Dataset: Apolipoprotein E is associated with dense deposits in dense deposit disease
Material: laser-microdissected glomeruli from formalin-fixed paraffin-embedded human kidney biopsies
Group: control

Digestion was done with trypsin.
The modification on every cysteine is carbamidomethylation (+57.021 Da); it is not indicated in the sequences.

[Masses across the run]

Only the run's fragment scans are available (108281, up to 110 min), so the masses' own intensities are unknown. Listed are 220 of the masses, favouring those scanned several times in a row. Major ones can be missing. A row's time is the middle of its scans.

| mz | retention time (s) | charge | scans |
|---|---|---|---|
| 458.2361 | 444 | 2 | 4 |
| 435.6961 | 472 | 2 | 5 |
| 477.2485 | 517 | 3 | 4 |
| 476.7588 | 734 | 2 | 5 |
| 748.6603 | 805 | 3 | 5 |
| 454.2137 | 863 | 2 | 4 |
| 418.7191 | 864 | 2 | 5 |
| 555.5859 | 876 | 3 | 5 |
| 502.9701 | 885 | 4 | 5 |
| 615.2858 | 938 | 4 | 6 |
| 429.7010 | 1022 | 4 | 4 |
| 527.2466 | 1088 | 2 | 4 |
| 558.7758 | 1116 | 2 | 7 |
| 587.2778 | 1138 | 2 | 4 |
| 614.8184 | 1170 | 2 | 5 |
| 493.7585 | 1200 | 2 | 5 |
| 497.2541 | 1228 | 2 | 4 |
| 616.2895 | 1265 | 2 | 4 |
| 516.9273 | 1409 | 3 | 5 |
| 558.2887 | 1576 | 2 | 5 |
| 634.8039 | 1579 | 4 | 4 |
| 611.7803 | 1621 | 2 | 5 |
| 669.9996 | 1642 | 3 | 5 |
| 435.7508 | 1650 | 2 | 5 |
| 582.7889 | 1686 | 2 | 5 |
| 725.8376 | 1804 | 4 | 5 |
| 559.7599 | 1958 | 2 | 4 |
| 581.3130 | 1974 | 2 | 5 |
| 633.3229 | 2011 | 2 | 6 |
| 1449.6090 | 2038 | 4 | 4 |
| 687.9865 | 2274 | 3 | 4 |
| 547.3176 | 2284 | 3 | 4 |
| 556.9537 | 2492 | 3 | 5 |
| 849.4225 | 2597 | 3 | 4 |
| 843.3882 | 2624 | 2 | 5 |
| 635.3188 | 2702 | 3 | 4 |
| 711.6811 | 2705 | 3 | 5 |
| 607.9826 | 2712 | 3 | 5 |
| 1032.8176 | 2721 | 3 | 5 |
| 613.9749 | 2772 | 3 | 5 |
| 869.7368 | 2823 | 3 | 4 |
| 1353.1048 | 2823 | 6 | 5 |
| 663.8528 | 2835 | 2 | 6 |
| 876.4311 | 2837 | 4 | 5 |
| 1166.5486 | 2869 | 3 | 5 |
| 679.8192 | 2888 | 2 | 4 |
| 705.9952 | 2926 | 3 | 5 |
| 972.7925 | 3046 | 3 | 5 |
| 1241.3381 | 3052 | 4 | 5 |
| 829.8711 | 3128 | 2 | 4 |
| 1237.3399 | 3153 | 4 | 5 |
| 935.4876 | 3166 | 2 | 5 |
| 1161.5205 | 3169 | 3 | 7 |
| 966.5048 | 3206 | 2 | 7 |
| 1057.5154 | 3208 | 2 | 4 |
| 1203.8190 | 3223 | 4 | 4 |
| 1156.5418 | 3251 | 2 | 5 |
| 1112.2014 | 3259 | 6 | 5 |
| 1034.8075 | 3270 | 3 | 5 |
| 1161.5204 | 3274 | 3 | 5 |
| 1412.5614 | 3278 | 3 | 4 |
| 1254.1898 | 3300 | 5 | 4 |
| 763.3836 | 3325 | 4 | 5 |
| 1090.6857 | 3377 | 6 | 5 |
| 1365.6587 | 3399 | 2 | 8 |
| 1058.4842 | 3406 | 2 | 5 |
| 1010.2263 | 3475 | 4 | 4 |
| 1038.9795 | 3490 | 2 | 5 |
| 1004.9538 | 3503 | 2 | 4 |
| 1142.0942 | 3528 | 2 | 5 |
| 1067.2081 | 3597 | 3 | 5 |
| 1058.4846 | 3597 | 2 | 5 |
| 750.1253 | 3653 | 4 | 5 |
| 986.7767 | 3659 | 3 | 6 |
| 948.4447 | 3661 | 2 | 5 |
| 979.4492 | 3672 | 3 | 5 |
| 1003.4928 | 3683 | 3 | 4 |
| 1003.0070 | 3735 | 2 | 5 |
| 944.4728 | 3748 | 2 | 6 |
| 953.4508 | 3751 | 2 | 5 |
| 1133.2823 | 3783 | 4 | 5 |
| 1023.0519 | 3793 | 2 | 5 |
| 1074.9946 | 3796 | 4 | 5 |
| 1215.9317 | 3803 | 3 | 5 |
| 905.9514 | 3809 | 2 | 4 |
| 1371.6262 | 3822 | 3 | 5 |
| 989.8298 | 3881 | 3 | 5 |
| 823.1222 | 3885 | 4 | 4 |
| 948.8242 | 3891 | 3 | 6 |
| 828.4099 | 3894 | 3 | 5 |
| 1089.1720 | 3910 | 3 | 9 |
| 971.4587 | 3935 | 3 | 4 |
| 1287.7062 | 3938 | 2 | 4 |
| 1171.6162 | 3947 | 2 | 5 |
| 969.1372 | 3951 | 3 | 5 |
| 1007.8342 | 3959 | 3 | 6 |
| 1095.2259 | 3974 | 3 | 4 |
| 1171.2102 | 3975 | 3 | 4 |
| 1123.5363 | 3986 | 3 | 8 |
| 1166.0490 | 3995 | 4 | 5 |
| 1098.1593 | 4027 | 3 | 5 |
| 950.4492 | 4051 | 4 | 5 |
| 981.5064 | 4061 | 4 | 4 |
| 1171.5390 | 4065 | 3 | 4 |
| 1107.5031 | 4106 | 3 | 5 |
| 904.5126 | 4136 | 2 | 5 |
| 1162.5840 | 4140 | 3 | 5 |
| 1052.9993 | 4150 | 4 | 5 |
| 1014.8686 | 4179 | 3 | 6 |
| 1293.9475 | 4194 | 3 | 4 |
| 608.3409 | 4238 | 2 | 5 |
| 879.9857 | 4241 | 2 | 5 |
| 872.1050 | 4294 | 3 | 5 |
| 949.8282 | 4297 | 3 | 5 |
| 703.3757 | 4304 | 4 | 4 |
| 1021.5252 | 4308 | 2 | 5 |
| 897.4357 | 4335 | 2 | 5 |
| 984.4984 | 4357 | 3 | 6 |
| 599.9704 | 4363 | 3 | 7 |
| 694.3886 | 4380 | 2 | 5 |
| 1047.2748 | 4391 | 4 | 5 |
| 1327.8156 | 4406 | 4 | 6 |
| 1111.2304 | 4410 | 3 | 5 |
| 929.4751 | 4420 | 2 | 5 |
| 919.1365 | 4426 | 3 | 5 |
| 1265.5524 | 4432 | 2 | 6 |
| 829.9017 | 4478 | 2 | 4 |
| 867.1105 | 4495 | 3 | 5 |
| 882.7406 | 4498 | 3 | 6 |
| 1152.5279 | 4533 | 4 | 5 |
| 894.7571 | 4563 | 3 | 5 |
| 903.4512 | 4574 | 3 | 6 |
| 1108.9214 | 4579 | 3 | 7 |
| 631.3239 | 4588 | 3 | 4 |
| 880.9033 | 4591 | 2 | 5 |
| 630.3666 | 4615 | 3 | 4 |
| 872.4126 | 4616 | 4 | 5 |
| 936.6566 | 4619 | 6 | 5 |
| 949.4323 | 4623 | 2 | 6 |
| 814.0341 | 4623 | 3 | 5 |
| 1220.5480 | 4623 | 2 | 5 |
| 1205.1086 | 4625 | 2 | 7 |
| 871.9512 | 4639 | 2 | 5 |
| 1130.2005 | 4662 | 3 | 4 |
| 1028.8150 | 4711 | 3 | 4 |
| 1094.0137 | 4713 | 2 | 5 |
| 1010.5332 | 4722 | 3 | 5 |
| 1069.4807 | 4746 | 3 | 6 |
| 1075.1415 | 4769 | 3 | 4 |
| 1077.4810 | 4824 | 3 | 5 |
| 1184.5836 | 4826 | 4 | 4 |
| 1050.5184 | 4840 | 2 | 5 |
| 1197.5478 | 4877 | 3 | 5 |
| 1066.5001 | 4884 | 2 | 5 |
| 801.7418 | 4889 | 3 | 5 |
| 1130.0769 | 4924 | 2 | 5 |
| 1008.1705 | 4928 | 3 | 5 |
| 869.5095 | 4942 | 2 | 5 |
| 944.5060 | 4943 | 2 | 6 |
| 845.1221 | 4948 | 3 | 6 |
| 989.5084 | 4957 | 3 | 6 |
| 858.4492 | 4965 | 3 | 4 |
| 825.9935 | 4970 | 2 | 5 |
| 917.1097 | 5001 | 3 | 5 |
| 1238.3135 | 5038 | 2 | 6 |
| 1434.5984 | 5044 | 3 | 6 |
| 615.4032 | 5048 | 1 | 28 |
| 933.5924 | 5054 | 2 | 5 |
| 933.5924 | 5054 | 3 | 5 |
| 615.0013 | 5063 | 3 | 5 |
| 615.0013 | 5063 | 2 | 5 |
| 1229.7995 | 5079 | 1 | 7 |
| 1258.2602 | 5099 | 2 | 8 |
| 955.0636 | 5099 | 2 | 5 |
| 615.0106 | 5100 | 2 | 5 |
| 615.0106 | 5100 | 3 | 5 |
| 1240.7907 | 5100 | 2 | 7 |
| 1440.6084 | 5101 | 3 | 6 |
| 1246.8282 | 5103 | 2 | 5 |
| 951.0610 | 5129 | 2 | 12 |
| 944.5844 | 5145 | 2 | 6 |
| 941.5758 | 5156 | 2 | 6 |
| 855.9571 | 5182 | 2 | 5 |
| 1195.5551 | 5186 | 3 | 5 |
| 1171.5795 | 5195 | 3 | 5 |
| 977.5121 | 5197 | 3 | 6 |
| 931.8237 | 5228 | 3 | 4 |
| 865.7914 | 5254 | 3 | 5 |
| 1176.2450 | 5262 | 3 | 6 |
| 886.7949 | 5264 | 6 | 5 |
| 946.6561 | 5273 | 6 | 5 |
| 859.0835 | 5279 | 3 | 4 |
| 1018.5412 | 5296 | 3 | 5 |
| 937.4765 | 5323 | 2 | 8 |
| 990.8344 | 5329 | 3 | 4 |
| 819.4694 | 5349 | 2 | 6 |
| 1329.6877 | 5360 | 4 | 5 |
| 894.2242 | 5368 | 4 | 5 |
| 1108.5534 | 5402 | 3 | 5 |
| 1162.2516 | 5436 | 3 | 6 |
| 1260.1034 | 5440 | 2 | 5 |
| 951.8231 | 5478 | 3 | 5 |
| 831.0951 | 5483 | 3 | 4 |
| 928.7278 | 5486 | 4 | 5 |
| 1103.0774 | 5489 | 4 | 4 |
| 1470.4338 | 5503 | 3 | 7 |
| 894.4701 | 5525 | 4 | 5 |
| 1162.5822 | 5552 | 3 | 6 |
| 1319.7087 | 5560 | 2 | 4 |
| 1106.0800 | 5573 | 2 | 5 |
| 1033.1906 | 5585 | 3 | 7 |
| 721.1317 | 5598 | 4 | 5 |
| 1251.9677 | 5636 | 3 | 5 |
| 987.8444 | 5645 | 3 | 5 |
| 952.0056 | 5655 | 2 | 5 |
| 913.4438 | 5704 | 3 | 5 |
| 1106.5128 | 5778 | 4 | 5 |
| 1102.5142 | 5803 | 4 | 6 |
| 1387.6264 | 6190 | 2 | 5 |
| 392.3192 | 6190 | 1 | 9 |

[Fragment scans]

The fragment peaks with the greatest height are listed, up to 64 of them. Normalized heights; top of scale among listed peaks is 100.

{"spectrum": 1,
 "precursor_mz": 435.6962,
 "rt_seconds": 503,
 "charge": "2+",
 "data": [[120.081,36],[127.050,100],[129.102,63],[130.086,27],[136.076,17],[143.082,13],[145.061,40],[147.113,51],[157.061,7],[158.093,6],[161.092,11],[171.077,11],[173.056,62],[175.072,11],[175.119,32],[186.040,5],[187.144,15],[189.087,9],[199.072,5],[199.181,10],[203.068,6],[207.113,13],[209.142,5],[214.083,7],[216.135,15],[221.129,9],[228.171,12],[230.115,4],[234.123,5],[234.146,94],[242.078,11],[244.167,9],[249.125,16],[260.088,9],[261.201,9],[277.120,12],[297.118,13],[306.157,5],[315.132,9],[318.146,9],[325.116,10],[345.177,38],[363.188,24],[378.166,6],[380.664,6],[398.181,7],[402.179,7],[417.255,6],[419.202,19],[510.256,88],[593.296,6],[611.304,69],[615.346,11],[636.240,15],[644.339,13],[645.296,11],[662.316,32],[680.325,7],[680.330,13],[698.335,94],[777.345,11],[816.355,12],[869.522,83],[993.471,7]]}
Ranking: {"GDSTFESK": "99%"}
What each peak is: 120.081 is imm. F, 129.102 is y1-H2O, 130.086 is y1-NH3, 145.061 is a2, 147.113 is y1, 161.092 is internal ST-CO, 171.077 is internal ST-H2O, 173.056 is b2, 175.072 is internal DS-CO, 189.087 is internal ST, 203.068 is internal DS, 216.135 is y2-H2O, 221.129 is internal TF-CO, 234.146 is y2, 242.078 is b3-H2O, 249.125 is internal TF, 260.088 is b3, 277.120 is internal FE, 306.157 is y5 2+, 345.177 is y3-H2O, 363.188 is y3, 378.166 is internal TFE, 398.181 is y7-H2O 2+, 510.256 is y4, 593.296 is y5-H2O, 611.304 is y5, 680.325 is y6-H2O, 698.335 is y6

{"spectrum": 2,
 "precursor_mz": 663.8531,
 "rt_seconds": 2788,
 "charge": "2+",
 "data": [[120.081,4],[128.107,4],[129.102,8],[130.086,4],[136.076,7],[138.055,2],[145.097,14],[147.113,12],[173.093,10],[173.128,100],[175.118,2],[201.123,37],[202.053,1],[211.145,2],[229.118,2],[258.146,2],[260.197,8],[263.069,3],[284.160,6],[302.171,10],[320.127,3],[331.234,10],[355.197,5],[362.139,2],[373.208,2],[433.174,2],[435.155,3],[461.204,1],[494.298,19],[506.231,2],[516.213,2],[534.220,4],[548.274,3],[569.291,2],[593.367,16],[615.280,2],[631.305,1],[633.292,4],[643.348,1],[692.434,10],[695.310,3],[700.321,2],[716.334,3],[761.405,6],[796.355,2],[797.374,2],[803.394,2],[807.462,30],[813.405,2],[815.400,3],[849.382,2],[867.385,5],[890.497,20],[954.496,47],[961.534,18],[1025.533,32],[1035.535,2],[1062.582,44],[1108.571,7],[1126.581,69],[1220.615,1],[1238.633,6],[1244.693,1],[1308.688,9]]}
Ranking: {"TVTAM(ox)DVVYALK": "99%"}
What each peak is: 129.102 is y1-H2O, 130.086 is y1-NH3, 136.076 is imm. Y, 145.097 is internal TA-CO, 147.113 is y1, 173.093 is internal TA, 173.128 is a2, 201.123 is b2, 260.197 is y2, 263.069 is internal M(ox)D, 284.160 is b3-H2O, 302.171 is b3, 320.127 is internal TAM(ox), 331.234 is y3, 355.197 is b4-H2O, 362.139 is internal M(ox)DV, 373.208 is b4, 433.174 is internal AM(ox)DV, 435.155 is internal TAM(ox)D, 461.204 is internal M(ox)DVV, 494.298 is y4, 593.367 is y5, 692.434 is y6, 716.334 is b7-H2O, 807.462 is y7, 815.400 is b8-H2O, 890.497 is y8-CH4SO, 954.496 is y8, 961.534 is y9-CH4SO, 1025.533 is y9, 1062.582 is y10-CH4SO, 1108.571 is y10-H2O, 1126.581 is y10

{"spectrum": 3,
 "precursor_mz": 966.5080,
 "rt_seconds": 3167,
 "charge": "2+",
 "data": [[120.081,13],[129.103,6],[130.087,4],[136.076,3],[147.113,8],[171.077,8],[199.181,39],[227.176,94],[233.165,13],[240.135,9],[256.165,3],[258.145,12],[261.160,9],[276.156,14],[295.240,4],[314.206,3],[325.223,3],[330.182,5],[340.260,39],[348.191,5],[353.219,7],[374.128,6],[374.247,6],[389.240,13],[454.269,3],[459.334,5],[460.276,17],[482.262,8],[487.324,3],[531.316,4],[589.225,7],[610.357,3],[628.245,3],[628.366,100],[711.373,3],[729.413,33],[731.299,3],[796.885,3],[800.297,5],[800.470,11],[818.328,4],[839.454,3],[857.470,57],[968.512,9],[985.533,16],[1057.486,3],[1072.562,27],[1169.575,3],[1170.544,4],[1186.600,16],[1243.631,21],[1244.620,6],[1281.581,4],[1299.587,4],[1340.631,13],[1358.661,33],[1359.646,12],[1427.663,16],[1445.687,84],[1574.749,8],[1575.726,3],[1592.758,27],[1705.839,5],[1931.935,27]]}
Ranking: {"LLLFSDGNSQGATPAAIEK": "99%"}
What each peak is: 120.081 is imm. F, 129.103 is y1-H2O, 130.087 is y1-NH3, 147.113 is y1, 199.181 is a2, 227.176 is b2, 233.165 is internal LF-CO, 240.135 is internal PAA, 256.165 is internal AAI, 258.145 is y2-H2O, 261.160 is internal LF, 276.156 is y2, 330.182 is internal LFS-H2O, 340.260 is b3, 348.191 is internal LFS, 353.219 is internal PAAI, 374.128 is internal SDGN, 374.247 is internal LLF, 389.240 is y3, 459.334 is a4, 460.276 is y4, 482.262 is internal PAAIE, 487.324 is b4, 531.316 is y5, 610.357 is y6-H2O, 628.366 is y6, 729.413 is y7, 796.885 is y16 2+, 839.454 is y9-H2O, 857.470 is y9, 968.512 is y10-NH3, 985.533 is y10, 1072.562 is y11, 1169.575 is y12-NH3, 1186.600 is y12, 1243.631 is y13, 1340.631 is y14-H2O, 1358.661 is y14, 1427.663 is y15-H2O, 1445.687 is y15, 1574.749 is y16-H2O, 1575.726 is y16-NH3, 1592.758 is y16, 1705.839 is y17

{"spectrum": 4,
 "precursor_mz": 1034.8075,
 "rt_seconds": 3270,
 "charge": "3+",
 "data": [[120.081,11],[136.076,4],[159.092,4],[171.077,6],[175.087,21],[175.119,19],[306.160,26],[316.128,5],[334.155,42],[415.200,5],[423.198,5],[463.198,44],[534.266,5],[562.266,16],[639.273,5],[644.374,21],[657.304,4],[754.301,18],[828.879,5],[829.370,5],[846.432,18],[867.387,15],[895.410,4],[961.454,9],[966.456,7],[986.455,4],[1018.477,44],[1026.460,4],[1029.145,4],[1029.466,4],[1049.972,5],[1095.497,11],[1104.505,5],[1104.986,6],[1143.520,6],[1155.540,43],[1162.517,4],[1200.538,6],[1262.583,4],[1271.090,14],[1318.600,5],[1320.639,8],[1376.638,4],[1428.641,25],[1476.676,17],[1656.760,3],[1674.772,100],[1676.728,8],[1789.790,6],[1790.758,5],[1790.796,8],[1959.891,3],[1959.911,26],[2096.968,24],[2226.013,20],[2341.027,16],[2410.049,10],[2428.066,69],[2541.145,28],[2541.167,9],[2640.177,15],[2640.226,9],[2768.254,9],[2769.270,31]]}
Ranking: {"FWEVISDEHGIDPTGTYHGDSDLQLDR": "99%"}
What each peak is: 120.081 is imm. F, 136.076 is imm. Y, 159.092 is imm. W, 175.119 is y1, 306.160 is a2, 316.128 is internal WE, 334.155 is b2, 415.200 is y7-NH3 2+, 423.198 is internal HGID, 463.198 is b3, 562.266 is b4, 644.374 is y5, 657.304 is b11 2+, 828.879 is y15-H2O 2+, 829.370 is y15-NH3 2+, 846.432 is y7, 895.410 is y16 2+, 961.454 is y8, 1018.477 is y9, 1029.145 is prec-NH3 3+, 1104.505 is y20-H2O 2+, 1104.986 is y20-NH3 2+, 1143.520 is b9, 1155.540 is y10, 1162.517 is y21-NH3 2+, 1200.538 is b10, 1262.583 is y23-NH3 2+, 1271.090 is y23 2+, 1318.600 is y11, 1376.638 is y25-NH3 2+, 1428.641 is b12, 1476.676 is y13, 1656.760 is y15-H2O, 1674.772 is y15, 1789.790 is y16, 1790.796 is y16 13C, 1959.911 is y18, 2096.968 is y19, 2226.013 is y20, 2341.027 is y21, 2410.049 is y22-H2O, 2428.066 is y22, 2541.145 is y23, 2640.226 is y24, 2769.270 is y25

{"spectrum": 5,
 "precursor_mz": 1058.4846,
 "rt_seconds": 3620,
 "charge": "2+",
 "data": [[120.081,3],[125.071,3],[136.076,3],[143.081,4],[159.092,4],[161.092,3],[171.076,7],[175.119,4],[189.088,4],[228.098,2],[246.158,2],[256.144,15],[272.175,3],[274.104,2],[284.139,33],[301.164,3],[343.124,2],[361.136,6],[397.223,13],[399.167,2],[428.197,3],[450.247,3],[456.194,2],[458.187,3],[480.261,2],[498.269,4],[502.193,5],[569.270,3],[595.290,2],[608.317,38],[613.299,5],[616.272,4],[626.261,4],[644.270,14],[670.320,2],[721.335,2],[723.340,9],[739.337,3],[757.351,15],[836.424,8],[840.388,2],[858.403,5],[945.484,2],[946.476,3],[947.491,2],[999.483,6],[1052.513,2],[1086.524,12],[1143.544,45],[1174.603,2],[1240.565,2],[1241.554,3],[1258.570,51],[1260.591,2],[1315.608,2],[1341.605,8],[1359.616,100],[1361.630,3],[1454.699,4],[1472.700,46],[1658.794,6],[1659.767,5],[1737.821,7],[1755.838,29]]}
Ranking: {"STGDPWLTDGSYLDGTGFAR": "99%"}
What each peak is: 120.081 is imm. F, 136.076 is imm. Y, 159.092 is imm. W, 161.092 is a2, 171.076 is b2-H2O, 175.119 is y1, 189.088 is b2, 228.098 is b3-H2O, 246.158 is y2, 256.144 is internal PW-CO, 274.104 is internal TGD, 284.139 is internal PW, 343.124 is b4-H2O, 361.136 is b4, 397.223 is internal PWL, 399.167 is internal DPW, 450.247 is y4, 458.187 is b5, 498.269 is internal PWLT, 608.317 is y6, 613.299 is internal PWLTD, 616.272 is a6, 626.261 is b6-H2O, 644.270 is b6, 670.320 is internal PWLTDG, 723.340 is y7, 739.337 is b7-H2O, 757.351 is b7, 836.424 is y8, 840.388 is b8-H2O, 858.403 is b8, 999.483 is y9, 1086.524 is y10, 1143.544 is y11, 1240.565 is y12-H2O, 1241.554 is y12-NH3, 1258.570 is y12, 1341.605 is y13-H2O, 1359.616 is y13, 1454.699 is y14-H2O, 1472.700 is y14, 1658.794 is y15, 1737.821 is y16-H2O, 1755.838 is y16

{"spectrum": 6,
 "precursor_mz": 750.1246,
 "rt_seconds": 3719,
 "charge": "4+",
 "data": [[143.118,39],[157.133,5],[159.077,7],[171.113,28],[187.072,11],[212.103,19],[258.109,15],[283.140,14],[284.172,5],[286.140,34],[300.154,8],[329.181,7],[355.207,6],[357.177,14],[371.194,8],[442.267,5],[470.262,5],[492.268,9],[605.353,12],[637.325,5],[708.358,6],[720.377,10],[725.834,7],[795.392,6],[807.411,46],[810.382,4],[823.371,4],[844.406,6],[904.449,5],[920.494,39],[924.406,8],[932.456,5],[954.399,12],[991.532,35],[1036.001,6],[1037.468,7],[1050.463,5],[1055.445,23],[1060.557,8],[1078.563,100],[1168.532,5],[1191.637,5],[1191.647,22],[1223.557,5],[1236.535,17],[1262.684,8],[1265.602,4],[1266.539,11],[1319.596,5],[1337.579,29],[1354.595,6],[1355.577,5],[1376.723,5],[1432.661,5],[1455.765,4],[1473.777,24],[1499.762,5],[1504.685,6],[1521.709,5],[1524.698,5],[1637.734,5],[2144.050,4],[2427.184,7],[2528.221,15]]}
Ranking: {"VADALTN(deam)AVAHVDDMPNALSALSDLHAHK": "90%"}
What each peak is: 143.118 is a2, 159.077 is internal SA, 171.113 is b2, 187.072 is internal AD, 212.103 is internal PN, 258.109 is internal ADA, 283.140 is internal PNA, 284.172 is y2, 286.140 is b3, 300.154 is internal DAL, 329.181 is a4, 355.207 is y3, 357.177 is b4, 371.194 is internal ADAL, 442.267 is a5, 470.262 is b5, 492.268 is y4, 605.353 is y5, 720.377 is y6, 807.411 is y7, 920.494 is y8, 991.532 is y9, 1036.001 is y19 2+, 1060.557 is y10-H2O, 1078.563 is y10, 1191.647 is y11, 1262.684 is y12, 1376.723 is y13, 1455.765 is y14-H2O, 1473.777 is y14, 1524.698 is b15, 2427.184 is y23, 2528.221 is y24

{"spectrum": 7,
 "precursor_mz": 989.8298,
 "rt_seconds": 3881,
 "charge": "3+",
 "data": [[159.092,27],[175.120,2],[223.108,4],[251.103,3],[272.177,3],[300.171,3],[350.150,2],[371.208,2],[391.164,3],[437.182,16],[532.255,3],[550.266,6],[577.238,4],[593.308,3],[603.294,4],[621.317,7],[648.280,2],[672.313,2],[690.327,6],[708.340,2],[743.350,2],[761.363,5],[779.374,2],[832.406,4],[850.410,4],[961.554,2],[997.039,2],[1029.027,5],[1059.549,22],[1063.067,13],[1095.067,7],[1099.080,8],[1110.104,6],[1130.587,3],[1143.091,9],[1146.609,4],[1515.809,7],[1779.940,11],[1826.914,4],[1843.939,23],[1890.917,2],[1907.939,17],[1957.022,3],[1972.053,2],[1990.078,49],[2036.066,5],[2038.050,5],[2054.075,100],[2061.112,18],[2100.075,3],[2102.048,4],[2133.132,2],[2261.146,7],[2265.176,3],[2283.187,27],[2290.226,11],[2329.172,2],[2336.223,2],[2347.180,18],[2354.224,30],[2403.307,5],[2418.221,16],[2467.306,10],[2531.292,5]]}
Ranking: {"SYWLASAAPLPM(ox)M(ox)PLSEEAIRPYVSR": "90%"}
What each peak is: 159.092 is imm. W, 175.120 is y1, 223.108 is a2, 251.103 is b2, 371.208 is internal WLA, 437.182 is b3, 532.255 is b4-H2O, 550.266 is b4, 603.294 is b5-H2O, 690.327 is b6-H2O, 708.340 is b6, 761.363 is b7-H2O, 779.374 is b7, 832.406 is b8-H2O, 850.410 is b8, 961.554 is y8, 1059.549 is y18 2+, 1063.067 is y19-CH4SO 2+, 1095.067 is y19 2+, 1130.587 is y20 2+, 1843.939 is y16-CH4SO, 1890.917 is y16-NH3, 1907.939 is y16, 1957.022 is y17-CH4SO, 2054.075 is y18-CH4SO, 2100.075 is y18-H2O, 2283.187 is y21-CH4SO, 2347.180 is b21, 2354.224 is y22-CH4SO, 2418.221 is y22, 2467.306 is y23-CH4SO, 2531.292 is y23

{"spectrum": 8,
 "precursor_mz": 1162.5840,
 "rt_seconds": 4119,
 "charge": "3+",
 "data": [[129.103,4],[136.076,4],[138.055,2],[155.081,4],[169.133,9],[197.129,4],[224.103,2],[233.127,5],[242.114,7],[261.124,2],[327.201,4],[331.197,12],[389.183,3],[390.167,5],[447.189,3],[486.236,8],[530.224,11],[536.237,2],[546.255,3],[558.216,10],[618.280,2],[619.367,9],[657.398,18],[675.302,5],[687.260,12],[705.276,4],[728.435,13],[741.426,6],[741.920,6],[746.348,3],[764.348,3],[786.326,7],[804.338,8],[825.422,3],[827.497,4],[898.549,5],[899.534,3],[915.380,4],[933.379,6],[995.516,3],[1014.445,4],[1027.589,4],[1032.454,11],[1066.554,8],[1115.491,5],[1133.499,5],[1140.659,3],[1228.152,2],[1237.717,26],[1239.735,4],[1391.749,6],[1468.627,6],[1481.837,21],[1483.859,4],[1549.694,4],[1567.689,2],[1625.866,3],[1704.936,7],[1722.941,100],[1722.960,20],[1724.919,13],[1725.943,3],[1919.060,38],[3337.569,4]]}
Ranking: {"EEGPYEVEVTYDGVPVPGSPFPLEAVAPTKPSK": "99%"}
What each peak is: 129.103 is y1-H2O, 136.076 is imm. Y, 155.081 is internal GP, 169.133 is internal VP-CO, 197.129 is internal VP, 224.103 is internal PGS-H2O, 233.127 is internal PY-CO, 242.114 is internal PGS, 261.124 is internal PY, 327.201 is internal PTK, 331.197 is y3, 389.183 is internal GSPF, 390.167 is internal PYE, 447.189 is internal EGPY, 486.236 is internal PGSPF, 558.216 is b5-H2O, 618.280 is internal PYEVE, 619.367 is y12 2+, 657.398 is y6, 687.260 is b6-H2O, 705.276 is b6, 728.435 is y7, 741.426 is y14 2+, 786.326 is b7-H2O, 804.338 is b7, 827.497 is y8, 898.549 is y9, 915.380 is b8-H2O, 933.379 is b8, 1014.445 is b9-H2O, 1027.589 is y10, 1032.454 is b9, 1115.491 is b10-H2O, 1133.499 is b10, 1140.659 is y11, 1237.717 is y12, 1468.627 is b13, 1481.837 is y14, 1549.694 is b14-H2O, 1567.689 is b14, 1625.866 is y16, 1704.936 is y17-H2O, 1722.941 is y17, 1919.060 is y19

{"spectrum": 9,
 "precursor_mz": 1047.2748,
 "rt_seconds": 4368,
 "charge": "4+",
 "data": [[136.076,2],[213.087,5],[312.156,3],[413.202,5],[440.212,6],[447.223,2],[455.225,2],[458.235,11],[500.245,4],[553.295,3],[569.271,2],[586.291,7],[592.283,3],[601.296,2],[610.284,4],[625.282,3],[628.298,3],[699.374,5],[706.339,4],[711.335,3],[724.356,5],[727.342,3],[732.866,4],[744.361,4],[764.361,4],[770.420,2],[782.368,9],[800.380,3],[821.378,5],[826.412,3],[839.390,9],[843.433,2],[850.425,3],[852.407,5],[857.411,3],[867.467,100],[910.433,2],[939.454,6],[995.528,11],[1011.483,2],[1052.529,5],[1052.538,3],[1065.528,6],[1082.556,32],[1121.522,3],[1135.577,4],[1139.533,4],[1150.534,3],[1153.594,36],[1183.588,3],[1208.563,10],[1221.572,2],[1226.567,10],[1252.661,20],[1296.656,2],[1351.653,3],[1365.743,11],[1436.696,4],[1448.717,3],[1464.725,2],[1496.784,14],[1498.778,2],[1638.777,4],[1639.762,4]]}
Ranking: {"YTLSYTAGPQGSPLSDPDVQITGNNIMLVASQPALQGPER": "90%"}
What each peak is: 136.076 is imm. Y, 213.087 is internal DP, 312.156 is internal PDV, 413.202 is internal PLSD, 440.212 is internal PDVQ, 447.223 is b4-H2O, 458.235 is y4, 553.295 is internal PDVQI, 569.271 is y5-NH3, 586.291 is y5, 610.284 is b5-H2O, 625.282 is internal PLSDPD, 628.298 is b5, 699.374 is y6, 711.335 is b6-H2O, 770.420 is y7, 782.368 is b7-H2O, 800.380 is b7, 839.390 is b8-H2O, 857.411 is b8, 867.467 is y8, 995.528 is y9, 1065.528 is y10-NH3, 1082.556 is y10, 1121.522 is b11-H2O, 1135.577 is y11-H2O, 1139.533 is b11, 1153.594 is y11, 1208.563 is b12-H2O, 1226.567 is b12, 1252.661 is y12, 1365.743 is y13, 1436.696 is b14, 1496.784 is y14, 1638.777 is b16

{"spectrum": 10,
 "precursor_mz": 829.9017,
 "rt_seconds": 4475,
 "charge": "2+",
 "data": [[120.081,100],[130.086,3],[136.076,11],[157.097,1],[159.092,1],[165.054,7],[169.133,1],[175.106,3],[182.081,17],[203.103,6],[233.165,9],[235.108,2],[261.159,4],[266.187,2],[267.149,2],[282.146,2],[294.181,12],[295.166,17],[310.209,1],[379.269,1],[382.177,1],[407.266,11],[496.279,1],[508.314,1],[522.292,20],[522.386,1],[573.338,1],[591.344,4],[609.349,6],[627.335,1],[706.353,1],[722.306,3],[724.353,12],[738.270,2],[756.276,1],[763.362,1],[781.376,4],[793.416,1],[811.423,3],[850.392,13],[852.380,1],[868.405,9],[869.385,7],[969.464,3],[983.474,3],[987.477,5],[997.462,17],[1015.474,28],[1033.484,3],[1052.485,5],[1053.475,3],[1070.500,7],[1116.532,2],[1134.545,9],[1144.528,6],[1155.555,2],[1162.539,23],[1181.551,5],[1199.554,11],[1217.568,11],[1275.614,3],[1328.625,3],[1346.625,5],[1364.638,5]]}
Ranking: {"TTPPVLDSDGSFFLY": "99%"}
What each peak is: 120.081 is imm. F, 136.076 is imm. Y, 175.106 is a2, 182.081 is y1, 203.103 is b2, 233.165 is internal FL-CO, 235.108 is internal SF, 261.159 is internal FL, 282.146 is b3-H2O, 294.181 is internal PPV, 295.166 is y2, 382.177 is internal SFF, 407.266 is internal PPVL, 496.279 is b5, 522.292 is internal PPVLD, 591.344 is b6-H2O, 793.416 is b8-H2O, 811.423 is b8, 983.474 is b10, 1052.485 is b11-H2O, 1070.500 is b11, 1199.554 is b12-H2O, 1217.568 is b12, 1346.625 is b13-H2O, 1364.638 is b13

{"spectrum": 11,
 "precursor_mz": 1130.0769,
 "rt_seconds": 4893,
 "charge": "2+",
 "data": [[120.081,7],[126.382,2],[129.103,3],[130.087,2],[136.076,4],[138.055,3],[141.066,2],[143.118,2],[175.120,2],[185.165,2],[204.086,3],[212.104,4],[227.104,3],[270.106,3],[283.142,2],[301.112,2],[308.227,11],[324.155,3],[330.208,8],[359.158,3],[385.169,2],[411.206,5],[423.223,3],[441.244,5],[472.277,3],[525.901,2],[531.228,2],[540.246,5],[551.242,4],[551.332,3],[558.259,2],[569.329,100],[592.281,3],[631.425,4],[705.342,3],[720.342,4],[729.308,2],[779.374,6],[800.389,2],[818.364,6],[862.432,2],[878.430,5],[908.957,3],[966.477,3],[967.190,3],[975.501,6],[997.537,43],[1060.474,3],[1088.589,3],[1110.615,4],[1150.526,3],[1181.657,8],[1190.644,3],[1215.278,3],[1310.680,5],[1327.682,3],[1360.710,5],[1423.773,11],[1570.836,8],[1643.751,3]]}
Ranking: {"GTEAAGAMFLEAIPMSIPPEVK": "90%"}
What each peak is: 120.081 is imm. F, 129.103 is y1-H2O, 130.087 is y1-NH3, 141.066 is b2-H2O, 227.104 is internal PE, 270.106 is b3-H2O, 324.155 is internal PPE, 359.158 is b4, 423.223 is internal PPEV, 472.277 is y4, 540.246 is b7-H2O, 558.259 is b7, 569.329 is y5, 818.364 is b9-H2O, 997.537 is y9, 1060.474 is b11-H2O, 1110.615 is y10, 1181.657 is y11, 1310.680 is y12, 1423.773 is y13, 1570.836 is y14

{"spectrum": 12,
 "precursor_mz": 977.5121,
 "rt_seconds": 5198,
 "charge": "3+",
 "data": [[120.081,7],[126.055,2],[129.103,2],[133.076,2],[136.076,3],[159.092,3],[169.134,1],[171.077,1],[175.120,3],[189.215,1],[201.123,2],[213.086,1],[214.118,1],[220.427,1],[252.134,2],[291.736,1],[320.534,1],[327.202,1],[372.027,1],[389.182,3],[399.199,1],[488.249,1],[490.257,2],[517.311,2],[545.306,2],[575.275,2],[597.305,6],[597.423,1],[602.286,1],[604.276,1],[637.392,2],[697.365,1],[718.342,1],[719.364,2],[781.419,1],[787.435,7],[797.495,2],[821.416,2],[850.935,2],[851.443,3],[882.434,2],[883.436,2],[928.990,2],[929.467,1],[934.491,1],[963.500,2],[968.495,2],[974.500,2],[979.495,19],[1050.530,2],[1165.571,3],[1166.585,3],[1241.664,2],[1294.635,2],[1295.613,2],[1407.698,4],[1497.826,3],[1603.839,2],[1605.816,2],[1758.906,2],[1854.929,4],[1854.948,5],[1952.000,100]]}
Ranking: {"ASFTVNVLFPPGPPVIEWPGLDEGHVR": "90%"}
What each peak is: 120.081 is imm. F, 159.092 is imm. W, 175.120 is y1, 201.123 is internal TV, 214.118 is internal VN, 252.134 is internal PPG, 327.202 is internal NVL, 389.182 is b4-H2O, 399.199 is internal FPPG, 488.249 is b5-H2O, 490.257 is y9 2+, 545.306 is internal PPGPPV, 597.305 is y5, 602.286 is b6-H2O, 719.364 is b7, 850.935 is y15 2+, 851.443 is y15 2+ 13C, 882.434 is y8, 979.495 is y9, 1165.571 is y10, 1294.635 is y11, 1407.698 is y12, 1603.839 is y14, 1854.948 is y17, 1952.000 is b18

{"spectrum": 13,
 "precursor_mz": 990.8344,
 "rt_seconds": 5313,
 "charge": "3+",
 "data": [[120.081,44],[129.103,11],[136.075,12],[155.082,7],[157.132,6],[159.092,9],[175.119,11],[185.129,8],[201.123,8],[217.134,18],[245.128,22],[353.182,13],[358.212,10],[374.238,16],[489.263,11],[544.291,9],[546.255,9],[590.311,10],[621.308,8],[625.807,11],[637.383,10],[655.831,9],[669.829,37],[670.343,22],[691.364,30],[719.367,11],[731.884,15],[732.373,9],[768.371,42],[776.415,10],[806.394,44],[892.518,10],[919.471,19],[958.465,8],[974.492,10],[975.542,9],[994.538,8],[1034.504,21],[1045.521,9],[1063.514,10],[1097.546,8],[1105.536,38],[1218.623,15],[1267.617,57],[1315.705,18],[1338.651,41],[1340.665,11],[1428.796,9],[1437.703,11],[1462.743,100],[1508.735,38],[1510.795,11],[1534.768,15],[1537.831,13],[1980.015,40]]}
Ranking: {"ESHPGLFPPTFGAVAPFLADLDTTDGLGK": "98%"}
What each peak is: 120.081 is imm. F, 129.103 is y1-H2O, 155.082 is internal PG, 157.132 is internal LA-CO, 185.129 is internal LA, 217.134 is internal FP-CO, 245.128 is internal FP, 358.212 is internal LFP, 374.238 is y4, 489.263 is y5, 590.311 is y6, 621.308 is b6, 669.829 is b13 2+, 691.364 is y7, 719.367 is b14 2+, 731.884 is y14 2+, 768.371 is b7, 806.394 is y8, 919.471 is y9, 1034.504 is y10, 1045.521 is b10-H2O, 1063.514 is b10, 1105.536 is y11, 1218.623 is y12, 1267.617 is b12, 1338.651 is b13, 1437.703 is b14, 1462.743 is y14, 1508.735 is b15

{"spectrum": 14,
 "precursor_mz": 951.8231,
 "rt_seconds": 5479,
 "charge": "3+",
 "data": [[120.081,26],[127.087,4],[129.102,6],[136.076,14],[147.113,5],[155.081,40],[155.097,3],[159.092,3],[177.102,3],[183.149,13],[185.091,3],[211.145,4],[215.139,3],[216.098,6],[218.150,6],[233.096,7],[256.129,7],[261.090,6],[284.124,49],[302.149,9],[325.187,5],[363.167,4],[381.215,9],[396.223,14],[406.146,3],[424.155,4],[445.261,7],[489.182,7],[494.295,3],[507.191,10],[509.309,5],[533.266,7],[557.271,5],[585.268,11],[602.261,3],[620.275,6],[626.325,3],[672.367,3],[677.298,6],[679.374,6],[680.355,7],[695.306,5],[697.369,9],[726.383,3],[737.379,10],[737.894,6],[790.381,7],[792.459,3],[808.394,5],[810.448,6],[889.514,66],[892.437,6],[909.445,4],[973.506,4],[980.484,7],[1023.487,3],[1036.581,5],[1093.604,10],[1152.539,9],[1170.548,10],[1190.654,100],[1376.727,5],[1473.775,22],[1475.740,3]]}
Ranking: {"EMYTLGITNFPIPGEPGFPLNAIYAK": "99%"}
What each peak is: 120.081 is imm. F, 127.087 is internal PG-CO, 129.102 is y1-H2O, 136.076 is imm. Y, 147.113 is y1, 155.081 is internal PG, 183.149 is internal PI-CO, 211.145 is internal PI, 215.139 is internal TL, 216.098 is internal TN, 218.150 is y2, 233.096 is a2, 261.090 is b2, 284.124 is internal PGE, 302.149 is internal PGF, 325.187 is internal PLN, 363.167 is internal TNF, 381.215 is y3, 396.223 is internal PLNA, 406.146 is b3-H2O, 424.155 is b3, 445.261 is y8 2+, 494.295 is y4, 507.191 is b4-H2O, 509.309 is internal PLNAI, 585.268 is internal PGEPGF, 620.275 is b5-H2O, 626.325 is internal PGFPLN, 672.367 is internal PLNAIY, 677.298 is b6-H2O, 679.374 is y6, 680.355 is y13-NH3 2+, 695.306 is b6, 737.379 is y14 2+, 790.381 is b7-H2O, 792.459 is y7, 808.394 is b7, 889.514 is y8, 909.445 is b8, 1023.487 is b9, 1036.581 is y9, 1093.604 is y10, 1152.539 is b10-H2O, 1170.548 is b10, 1190.654 is y11, 1376.727 is y13, 1473.775 is y14

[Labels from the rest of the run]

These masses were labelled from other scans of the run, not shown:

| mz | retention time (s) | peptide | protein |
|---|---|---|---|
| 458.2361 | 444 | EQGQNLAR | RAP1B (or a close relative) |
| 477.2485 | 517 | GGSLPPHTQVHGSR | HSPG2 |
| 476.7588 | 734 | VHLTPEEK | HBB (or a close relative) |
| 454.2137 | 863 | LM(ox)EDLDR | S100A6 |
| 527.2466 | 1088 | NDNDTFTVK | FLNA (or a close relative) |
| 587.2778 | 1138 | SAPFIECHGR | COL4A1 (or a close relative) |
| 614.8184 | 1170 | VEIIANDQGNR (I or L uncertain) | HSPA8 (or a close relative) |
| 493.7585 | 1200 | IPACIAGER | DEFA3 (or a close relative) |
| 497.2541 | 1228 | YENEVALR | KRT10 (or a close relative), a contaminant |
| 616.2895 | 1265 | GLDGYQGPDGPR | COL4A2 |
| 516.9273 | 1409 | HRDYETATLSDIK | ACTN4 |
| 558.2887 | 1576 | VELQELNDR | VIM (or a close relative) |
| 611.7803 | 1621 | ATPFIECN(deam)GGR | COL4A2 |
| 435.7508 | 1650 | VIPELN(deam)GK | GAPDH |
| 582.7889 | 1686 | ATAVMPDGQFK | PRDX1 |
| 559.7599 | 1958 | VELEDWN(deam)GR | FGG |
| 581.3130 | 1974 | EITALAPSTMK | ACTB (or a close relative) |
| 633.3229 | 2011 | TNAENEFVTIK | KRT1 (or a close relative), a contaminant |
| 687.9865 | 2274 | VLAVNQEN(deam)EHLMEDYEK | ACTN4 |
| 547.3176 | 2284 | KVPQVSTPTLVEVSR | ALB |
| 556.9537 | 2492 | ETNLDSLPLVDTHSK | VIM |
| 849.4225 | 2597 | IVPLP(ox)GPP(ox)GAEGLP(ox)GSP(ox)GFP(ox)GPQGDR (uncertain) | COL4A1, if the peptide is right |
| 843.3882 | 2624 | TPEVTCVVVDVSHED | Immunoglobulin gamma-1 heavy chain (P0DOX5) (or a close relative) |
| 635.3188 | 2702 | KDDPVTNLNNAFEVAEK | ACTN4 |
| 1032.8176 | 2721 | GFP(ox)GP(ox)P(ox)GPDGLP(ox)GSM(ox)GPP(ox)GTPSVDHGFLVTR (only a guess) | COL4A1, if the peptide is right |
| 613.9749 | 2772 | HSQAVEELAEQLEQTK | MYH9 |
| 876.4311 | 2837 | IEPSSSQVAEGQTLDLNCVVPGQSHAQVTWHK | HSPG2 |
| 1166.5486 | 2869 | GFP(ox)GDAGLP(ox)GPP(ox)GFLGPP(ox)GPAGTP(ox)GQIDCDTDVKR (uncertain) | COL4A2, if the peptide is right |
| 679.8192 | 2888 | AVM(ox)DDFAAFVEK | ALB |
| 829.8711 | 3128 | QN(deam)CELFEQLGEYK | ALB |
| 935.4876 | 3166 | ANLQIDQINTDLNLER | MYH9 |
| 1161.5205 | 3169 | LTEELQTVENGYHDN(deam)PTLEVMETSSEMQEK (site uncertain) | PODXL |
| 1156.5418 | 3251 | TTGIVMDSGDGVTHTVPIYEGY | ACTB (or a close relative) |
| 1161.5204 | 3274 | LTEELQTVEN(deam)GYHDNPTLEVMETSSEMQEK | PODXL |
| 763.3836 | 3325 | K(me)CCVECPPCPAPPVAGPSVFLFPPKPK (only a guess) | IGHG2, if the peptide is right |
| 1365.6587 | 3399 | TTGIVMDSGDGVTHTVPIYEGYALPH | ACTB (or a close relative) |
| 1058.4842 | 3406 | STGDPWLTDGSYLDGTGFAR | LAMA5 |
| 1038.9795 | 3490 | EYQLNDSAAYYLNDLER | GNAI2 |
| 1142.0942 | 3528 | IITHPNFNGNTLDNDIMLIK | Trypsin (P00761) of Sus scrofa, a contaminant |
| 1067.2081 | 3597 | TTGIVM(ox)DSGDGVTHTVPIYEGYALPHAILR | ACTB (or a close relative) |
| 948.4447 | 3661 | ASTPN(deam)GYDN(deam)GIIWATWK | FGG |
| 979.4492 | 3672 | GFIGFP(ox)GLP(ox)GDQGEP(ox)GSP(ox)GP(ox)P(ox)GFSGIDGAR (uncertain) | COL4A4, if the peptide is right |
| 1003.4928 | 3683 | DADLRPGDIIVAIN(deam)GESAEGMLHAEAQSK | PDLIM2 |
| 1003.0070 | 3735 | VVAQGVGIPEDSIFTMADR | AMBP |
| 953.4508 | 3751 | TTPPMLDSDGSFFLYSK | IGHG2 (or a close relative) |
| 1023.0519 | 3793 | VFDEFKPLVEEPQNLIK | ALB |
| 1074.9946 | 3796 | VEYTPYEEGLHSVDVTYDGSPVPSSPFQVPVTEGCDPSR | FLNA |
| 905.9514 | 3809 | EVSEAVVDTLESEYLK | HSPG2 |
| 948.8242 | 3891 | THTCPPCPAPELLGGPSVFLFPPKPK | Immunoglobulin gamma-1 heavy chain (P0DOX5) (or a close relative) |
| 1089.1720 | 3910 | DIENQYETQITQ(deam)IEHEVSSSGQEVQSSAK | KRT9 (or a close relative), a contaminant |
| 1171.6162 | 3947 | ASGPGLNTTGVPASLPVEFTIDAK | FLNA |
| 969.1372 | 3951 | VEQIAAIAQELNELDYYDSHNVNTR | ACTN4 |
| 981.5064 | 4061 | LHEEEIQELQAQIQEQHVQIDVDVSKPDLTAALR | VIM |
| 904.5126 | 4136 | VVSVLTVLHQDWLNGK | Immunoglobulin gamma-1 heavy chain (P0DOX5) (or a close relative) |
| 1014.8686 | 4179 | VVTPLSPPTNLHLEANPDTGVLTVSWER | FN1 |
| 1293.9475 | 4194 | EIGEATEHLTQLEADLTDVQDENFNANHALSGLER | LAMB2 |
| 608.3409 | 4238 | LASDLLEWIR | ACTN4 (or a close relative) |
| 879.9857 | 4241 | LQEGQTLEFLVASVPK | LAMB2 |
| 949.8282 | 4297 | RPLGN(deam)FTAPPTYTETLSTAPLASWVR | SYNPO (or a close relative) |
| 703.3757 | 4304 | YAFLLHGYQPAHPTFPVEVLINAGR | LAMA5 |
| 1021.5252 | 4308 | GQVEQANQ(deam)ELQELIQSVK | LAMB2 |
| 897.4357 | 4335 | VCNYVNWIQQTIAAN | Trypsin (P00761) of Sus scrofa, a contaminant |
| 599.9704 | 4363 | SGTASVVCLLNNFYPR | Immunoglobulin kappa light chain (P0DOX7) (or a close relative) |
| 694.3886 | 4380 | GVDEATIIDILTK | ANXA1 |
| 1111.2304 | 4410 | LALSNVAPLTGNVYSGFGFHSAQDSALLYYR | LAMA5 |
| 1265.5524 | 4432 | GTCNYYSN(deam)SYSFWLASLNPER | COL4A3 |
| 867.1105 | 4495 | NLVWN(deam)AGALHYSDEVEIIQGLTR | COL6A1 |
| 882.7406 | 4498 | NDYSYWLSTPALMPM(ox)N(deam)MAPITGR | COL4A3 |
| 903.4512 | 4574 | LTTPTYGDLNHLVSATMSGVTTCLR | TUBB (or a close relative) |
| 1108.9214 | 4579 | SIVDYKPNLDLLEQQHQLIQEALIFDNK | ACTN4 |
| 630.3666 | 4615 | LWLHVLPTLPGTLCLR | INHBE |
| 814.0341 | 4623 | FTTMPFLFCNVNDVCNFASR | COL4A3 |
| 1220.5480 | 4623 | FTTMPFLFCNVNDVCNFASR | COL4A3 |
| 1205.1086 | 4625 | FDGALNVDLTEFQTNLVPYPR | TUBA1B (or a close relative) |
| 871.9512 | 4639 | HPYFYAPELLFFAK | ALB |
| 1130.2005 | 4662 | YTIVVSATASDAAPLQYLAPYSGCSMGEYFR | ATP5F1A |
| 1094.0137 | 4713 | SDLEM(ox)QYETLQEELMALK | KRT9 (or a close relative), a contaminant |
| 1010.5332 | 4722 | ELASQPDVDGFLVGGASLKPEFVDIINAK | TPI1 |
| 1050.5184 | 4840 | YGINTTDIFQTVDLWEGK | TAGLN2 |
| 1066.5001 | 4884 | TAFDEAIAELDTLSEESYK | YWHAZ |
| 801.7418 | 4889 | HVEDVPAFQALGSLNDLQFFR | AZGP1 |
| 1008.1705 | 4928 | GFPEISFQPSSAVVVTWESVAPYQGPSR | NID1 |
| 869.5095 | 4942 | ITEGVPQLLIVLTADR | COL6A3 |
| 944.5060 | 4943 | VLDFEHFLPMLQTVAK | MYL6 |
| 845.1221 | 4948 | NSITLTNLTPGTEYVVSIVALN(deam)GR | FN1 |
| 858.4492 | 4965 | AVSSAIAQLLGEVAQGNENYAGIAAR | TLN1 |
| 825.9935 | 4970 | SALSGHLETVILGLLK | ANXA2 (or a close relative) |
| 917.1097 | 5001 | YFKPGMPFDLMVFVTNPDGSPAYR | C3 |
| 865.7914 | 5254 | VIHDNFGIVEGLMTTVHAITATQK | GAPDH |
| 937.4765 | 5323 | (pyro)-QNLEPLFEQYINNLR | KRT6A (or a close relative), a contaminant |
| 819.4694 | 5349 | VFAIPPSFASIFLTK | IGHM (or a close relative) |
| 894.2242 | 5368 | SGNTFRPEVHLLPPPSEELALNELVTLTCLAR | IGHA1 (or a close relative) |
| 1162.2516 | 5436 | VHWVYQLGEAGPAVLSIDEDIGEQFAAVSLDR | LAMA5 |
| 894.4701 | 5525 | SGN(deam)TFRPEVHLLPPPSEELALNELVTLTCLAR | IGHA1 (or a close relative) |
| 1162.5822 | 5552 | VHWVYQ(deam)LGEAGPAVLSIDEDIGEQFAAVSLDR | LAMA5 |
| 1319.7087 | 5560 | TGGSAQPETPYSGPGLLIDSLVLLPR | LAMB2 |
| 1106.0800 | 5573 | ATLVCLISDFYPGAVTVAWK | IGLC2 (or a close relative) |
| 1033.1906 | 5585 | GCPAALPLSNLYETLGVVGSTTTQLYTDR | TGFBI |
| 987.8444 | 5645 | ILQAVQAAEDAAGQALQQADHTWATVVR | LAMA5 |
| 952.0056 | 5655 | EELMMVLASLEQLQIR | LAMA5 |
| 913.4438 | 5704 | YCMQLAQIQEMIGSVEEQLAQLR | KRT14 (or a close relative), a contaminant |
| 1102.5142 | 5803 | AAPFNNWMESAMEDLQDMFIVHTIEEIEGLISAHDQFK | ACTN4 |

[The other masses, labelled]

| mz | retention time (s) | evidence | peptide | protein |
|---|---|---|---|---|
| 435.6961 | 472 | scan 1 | GDSTFESK | FGA |
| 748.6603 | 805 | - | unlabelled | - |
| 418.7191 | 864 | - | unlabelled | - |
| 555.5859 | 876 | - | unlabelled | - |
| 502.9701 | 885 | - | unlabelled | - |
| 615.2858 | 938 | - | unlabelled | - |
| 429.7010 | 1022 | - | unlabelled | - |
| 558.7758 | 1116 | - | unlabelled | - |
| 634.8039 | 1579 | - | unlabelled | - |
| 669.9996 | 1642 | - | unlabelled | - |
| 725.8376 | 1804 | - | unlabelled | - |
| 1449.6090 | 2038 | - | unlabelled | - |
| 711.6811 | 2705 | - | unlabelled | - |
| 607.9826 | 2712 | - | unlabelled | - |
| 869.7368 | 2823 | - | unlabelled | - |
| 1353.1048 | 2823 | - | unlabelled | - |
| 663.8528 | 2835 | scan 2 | TVTAM(ox)DVVYALK | H4C1 |
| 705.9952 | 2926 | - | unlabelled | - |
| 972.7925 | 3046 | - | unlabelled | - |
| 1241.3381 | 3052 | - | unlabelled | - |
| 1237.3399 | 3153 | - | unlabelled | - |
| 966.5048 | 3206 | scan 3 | LLLFSDGNSQGATPAAIEK | COL6A1 |
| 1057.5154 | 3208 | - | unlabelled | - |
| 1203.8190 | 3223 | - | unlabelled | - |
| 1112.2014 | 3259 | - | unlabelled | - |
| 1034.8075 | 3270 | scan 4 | FWEVISDEHGIDPTGTYHGDSDLQLDR | TUBB |
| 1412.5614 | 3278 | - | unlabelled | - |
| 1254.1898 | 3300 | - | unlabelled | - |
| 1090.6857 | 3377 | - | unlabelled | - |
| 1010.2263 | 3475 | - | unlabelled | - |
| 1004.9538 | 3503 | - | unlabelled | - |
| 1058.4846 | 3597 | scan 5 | STGDPWLTDGSYLDGTGFAR | LAMA5 |
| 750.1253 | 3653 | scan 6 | VADALTN(deam)AVAHVDDMPNALSALSDLHAHK | HBA1 (or a close relative) |
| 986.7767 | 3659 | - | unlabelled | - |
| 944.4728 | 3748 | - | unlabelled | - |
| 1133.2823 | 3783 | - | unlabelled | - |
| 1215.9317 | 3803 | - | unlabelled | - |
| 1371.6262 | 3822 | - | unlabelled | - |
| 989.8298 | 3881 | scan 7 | SYWLASAAPLPM(ox)M(ox)PLSEEAIRPYVSR | COL4A4 |
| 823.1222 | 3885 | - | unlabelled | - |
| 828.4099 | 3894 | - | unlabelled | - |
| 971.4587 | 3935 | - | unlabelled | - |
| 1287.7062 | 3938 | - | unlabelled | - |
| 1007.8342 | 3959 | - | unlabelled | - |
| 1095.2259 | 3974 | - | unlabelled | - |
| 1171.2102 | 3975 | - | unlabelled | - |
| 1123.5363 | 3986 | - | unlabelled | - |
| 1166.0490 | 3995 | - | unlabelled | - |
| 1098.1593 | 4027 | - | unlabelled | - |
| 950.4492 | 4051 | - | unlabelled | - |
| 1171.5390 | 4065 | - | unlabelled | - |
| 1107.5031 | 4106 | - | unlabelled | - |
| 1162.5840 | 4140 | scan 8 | EEGPYEVEVTYDGVPVPGSPFPLEAVAPTKPSK | FLNA |
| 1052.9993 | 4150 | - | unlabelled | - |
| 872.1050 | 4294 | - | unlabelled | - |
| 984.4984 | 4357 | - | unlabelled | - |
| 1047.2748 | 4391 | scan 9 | YTLSYTAGPQGSPLSDPDVQITGNNIMLVASQPALQGPER | HSPG2 |
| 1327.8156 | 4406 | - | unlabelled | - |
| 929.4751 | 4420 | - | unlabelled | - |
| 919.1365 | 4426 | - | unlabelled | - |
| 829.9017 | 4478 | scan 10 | TTPPVLDSDGSFFLY | Immunoglobulin gamma-1 heavy chain (P0DOX5) (or a close relative) |
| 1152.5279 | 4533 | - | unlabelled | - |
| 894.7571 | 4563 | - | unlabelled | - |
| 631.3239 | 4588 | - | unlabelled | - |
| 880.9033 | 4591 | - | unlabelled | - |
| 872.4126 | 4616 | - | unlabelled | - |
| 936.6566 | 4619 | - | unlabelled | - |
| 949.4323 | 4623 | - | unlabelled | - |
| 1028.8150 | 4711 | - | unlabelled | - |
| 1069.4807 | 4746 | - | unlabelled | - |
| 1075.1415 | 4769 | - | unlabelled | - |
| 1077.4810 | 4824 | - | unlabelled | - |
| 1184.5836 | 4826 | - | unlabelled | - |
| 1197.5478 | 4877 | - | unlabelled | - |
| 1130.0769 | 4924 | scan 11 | GTEAAGAMFLEAIPMSIPPEVK | SERPINA1 |
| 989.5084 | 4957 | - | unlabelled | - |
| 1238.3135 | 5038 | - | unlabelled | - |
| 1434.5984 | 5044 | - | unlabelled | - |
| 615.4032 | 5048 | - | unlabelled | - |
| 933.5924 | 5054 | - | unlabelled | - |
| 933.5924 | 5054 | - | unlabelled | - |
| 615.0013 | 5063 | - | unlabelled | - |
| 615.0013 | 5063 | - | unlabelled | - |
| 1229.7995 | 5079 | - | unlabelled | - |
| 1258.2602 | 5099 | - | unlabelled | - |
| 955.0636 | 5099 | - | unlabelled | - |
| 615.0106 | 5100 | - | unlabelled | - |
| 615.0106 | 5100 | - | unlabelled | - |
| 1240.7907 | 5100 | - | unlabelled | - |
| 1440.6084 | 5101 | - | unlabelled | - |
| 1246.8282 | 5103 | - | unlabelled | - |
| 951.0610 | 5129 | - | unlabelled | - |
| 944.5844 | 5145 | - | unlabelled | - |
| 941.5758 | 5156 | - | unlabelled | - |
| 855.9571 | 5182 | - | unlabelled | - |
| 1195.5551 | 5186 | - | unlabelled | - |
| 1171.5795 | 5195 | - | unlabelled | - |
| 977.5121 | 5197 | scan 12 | ASFTVNVLFPPGPPVIEWPGLDEGHVR | NPHS1 |
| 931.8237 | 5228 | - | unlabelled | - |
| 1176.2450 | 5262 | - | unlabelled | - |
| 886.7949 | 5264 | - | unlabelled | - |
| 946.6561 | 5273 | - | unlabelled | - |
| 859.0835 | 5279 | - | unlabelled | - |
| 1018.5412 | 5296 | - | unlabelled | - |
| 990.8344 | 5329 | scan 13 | ESHPGLFPPTFGAVAPFLADLDTTDGLGK | NID1 |
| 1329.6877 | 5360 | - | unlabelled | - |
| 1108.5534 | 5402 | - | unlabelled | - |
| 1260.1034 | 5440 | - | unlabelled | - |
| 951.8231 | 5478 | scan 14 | EMYTLGITNFPIPGEPGFPLNAIYAK | ARPC3 |
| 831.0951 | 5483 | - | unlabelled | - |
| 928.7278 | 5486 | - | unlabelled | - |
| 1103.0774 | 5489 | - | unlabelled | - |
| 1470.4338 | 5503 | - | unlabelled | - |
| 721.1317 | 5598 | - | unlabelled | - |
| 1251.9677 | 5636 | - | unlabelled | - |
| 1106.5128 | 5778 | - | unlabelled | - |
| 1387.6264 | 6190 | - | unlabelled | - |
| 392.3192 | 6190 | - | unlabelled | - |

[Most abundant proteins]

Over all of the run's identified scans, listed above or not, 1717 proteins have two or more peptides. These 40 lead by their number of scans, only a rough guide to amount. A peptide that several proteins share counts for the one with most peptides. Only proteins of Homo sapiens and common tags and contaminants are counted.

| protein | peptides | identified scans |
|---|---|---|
| Albumin (ALB, P02768) | 145 | 782 |
| Actin, cytoplasmic 1 (ACTB, P60709) | 105 | 613 |
| Myosin-9 (MYH9, P35579) | 171 | 540 |
| Alpha-actinin-4 (ACTN4, O43707) | 110 | 532 |
| Laminin subunit alpha-5 (LAMA5, O15230) | 178 | 496 |
| Basement membrane-specific heparan sulfate proteoglycan core protein (HSPG2, P98160) | 193 | 437 |
| Laminin subunit beta-2 (LAMB2, P55268) | 138 | 407 |
| Collagen alpha-3(VI) chain (COL6A3, P12111) | 139 | 365 |
| Vimentin (VIM, P08670) | 69 | 359 |
| Hemoglobin subunit beta (HBB, P68871) | 54 | 350 |
| Talin-1 (TLN1, Q9Y490) | 151 | 345 |
| Filamin-A (FLNA, P21333) | 138 | 295 |
| Plectin (PLEC, Q15149) | 224 | 292 |
| Neuroblast differentiation-associated protein AHNAK (AHNAK, Q09666) | 217 | 284 |
| Keratin, type II cytoskeletal 1 (KRT1, P04264), a common contaminant | 87 | 284 |
| Laminin subunit gamma-1 (LAMC1, P11047) | 97 | 275 |
| Fibronectin (FN1, P02751) | 117 | 263 |
| Hemoglobin subunit alpha (HBA1, P69905) | 41 | 255 |
| Keratin, type I cytoskeletal 9 (KRT9, P35527), a common contaminant | 68 | 233 |
| Immunoglobulin gamma-1 heavy chain (P0DOX5) | 61 | 224 |
| Spectrin alpha chain, non-erythrocytic 1 (SPTAN1, Q13813) | 147 | 219 |
| Agrin (AGRN, O00468) | 88 | 207 |
| Nidogen-1 (NID1, P14543) | 74 | 198 |
| Spectrin beta chain, non-erythrocytic 1 (SPTBN1, Q01082) | 127 | 191 |
| Keratin, type I cytoskeletal 10 (KRT10, P13645), a common contaminant | 57 | 174 |
| Nestin (NES, P48681) | 80 | 173 |
| Trypsin (P00761, Sus scrofa), a common contaminant | 49 | 166 |
| Tubulin beta chain (TUBB, P07437) | 39 | 164 |
| Fibrinogen beta chain (FGB, P02675) | 51 | 158 |
| Fibrinogen alpha chain (FGA, P02671) | 45 | 150 |
| Complement C3 (C3, P01024) | 86 | 149 |
| Vinculin (VCL, P18206) | 68 | 149 |
| Collagen alpha-4(IV) chain (COL4A4, P53420) | 39 | 141 |
| Annexin A2 (ANXA2, P07355) | 39 | 141 |
| Cytoplasmic dynein 1 heavy chain 1 (DYNC1H1, Q14204) | 116 | 132 |
| Tubulin alpha-1B chain (TUBA1B, P68363) (or a close relative) | 39 | 131 |
| Clathrin heavy chain 1 (CLTC, Q00610) | 79 | 130 |
| Immunoglobulin kappa light chain (P0DOX7) | 27 | 128 |
| Fibrinogen gamma chain (FGG, P02679) | 42 | 127 |
| Collagen alpha-1(VI) chain (COL6A1, P12109) | 48 | 125 |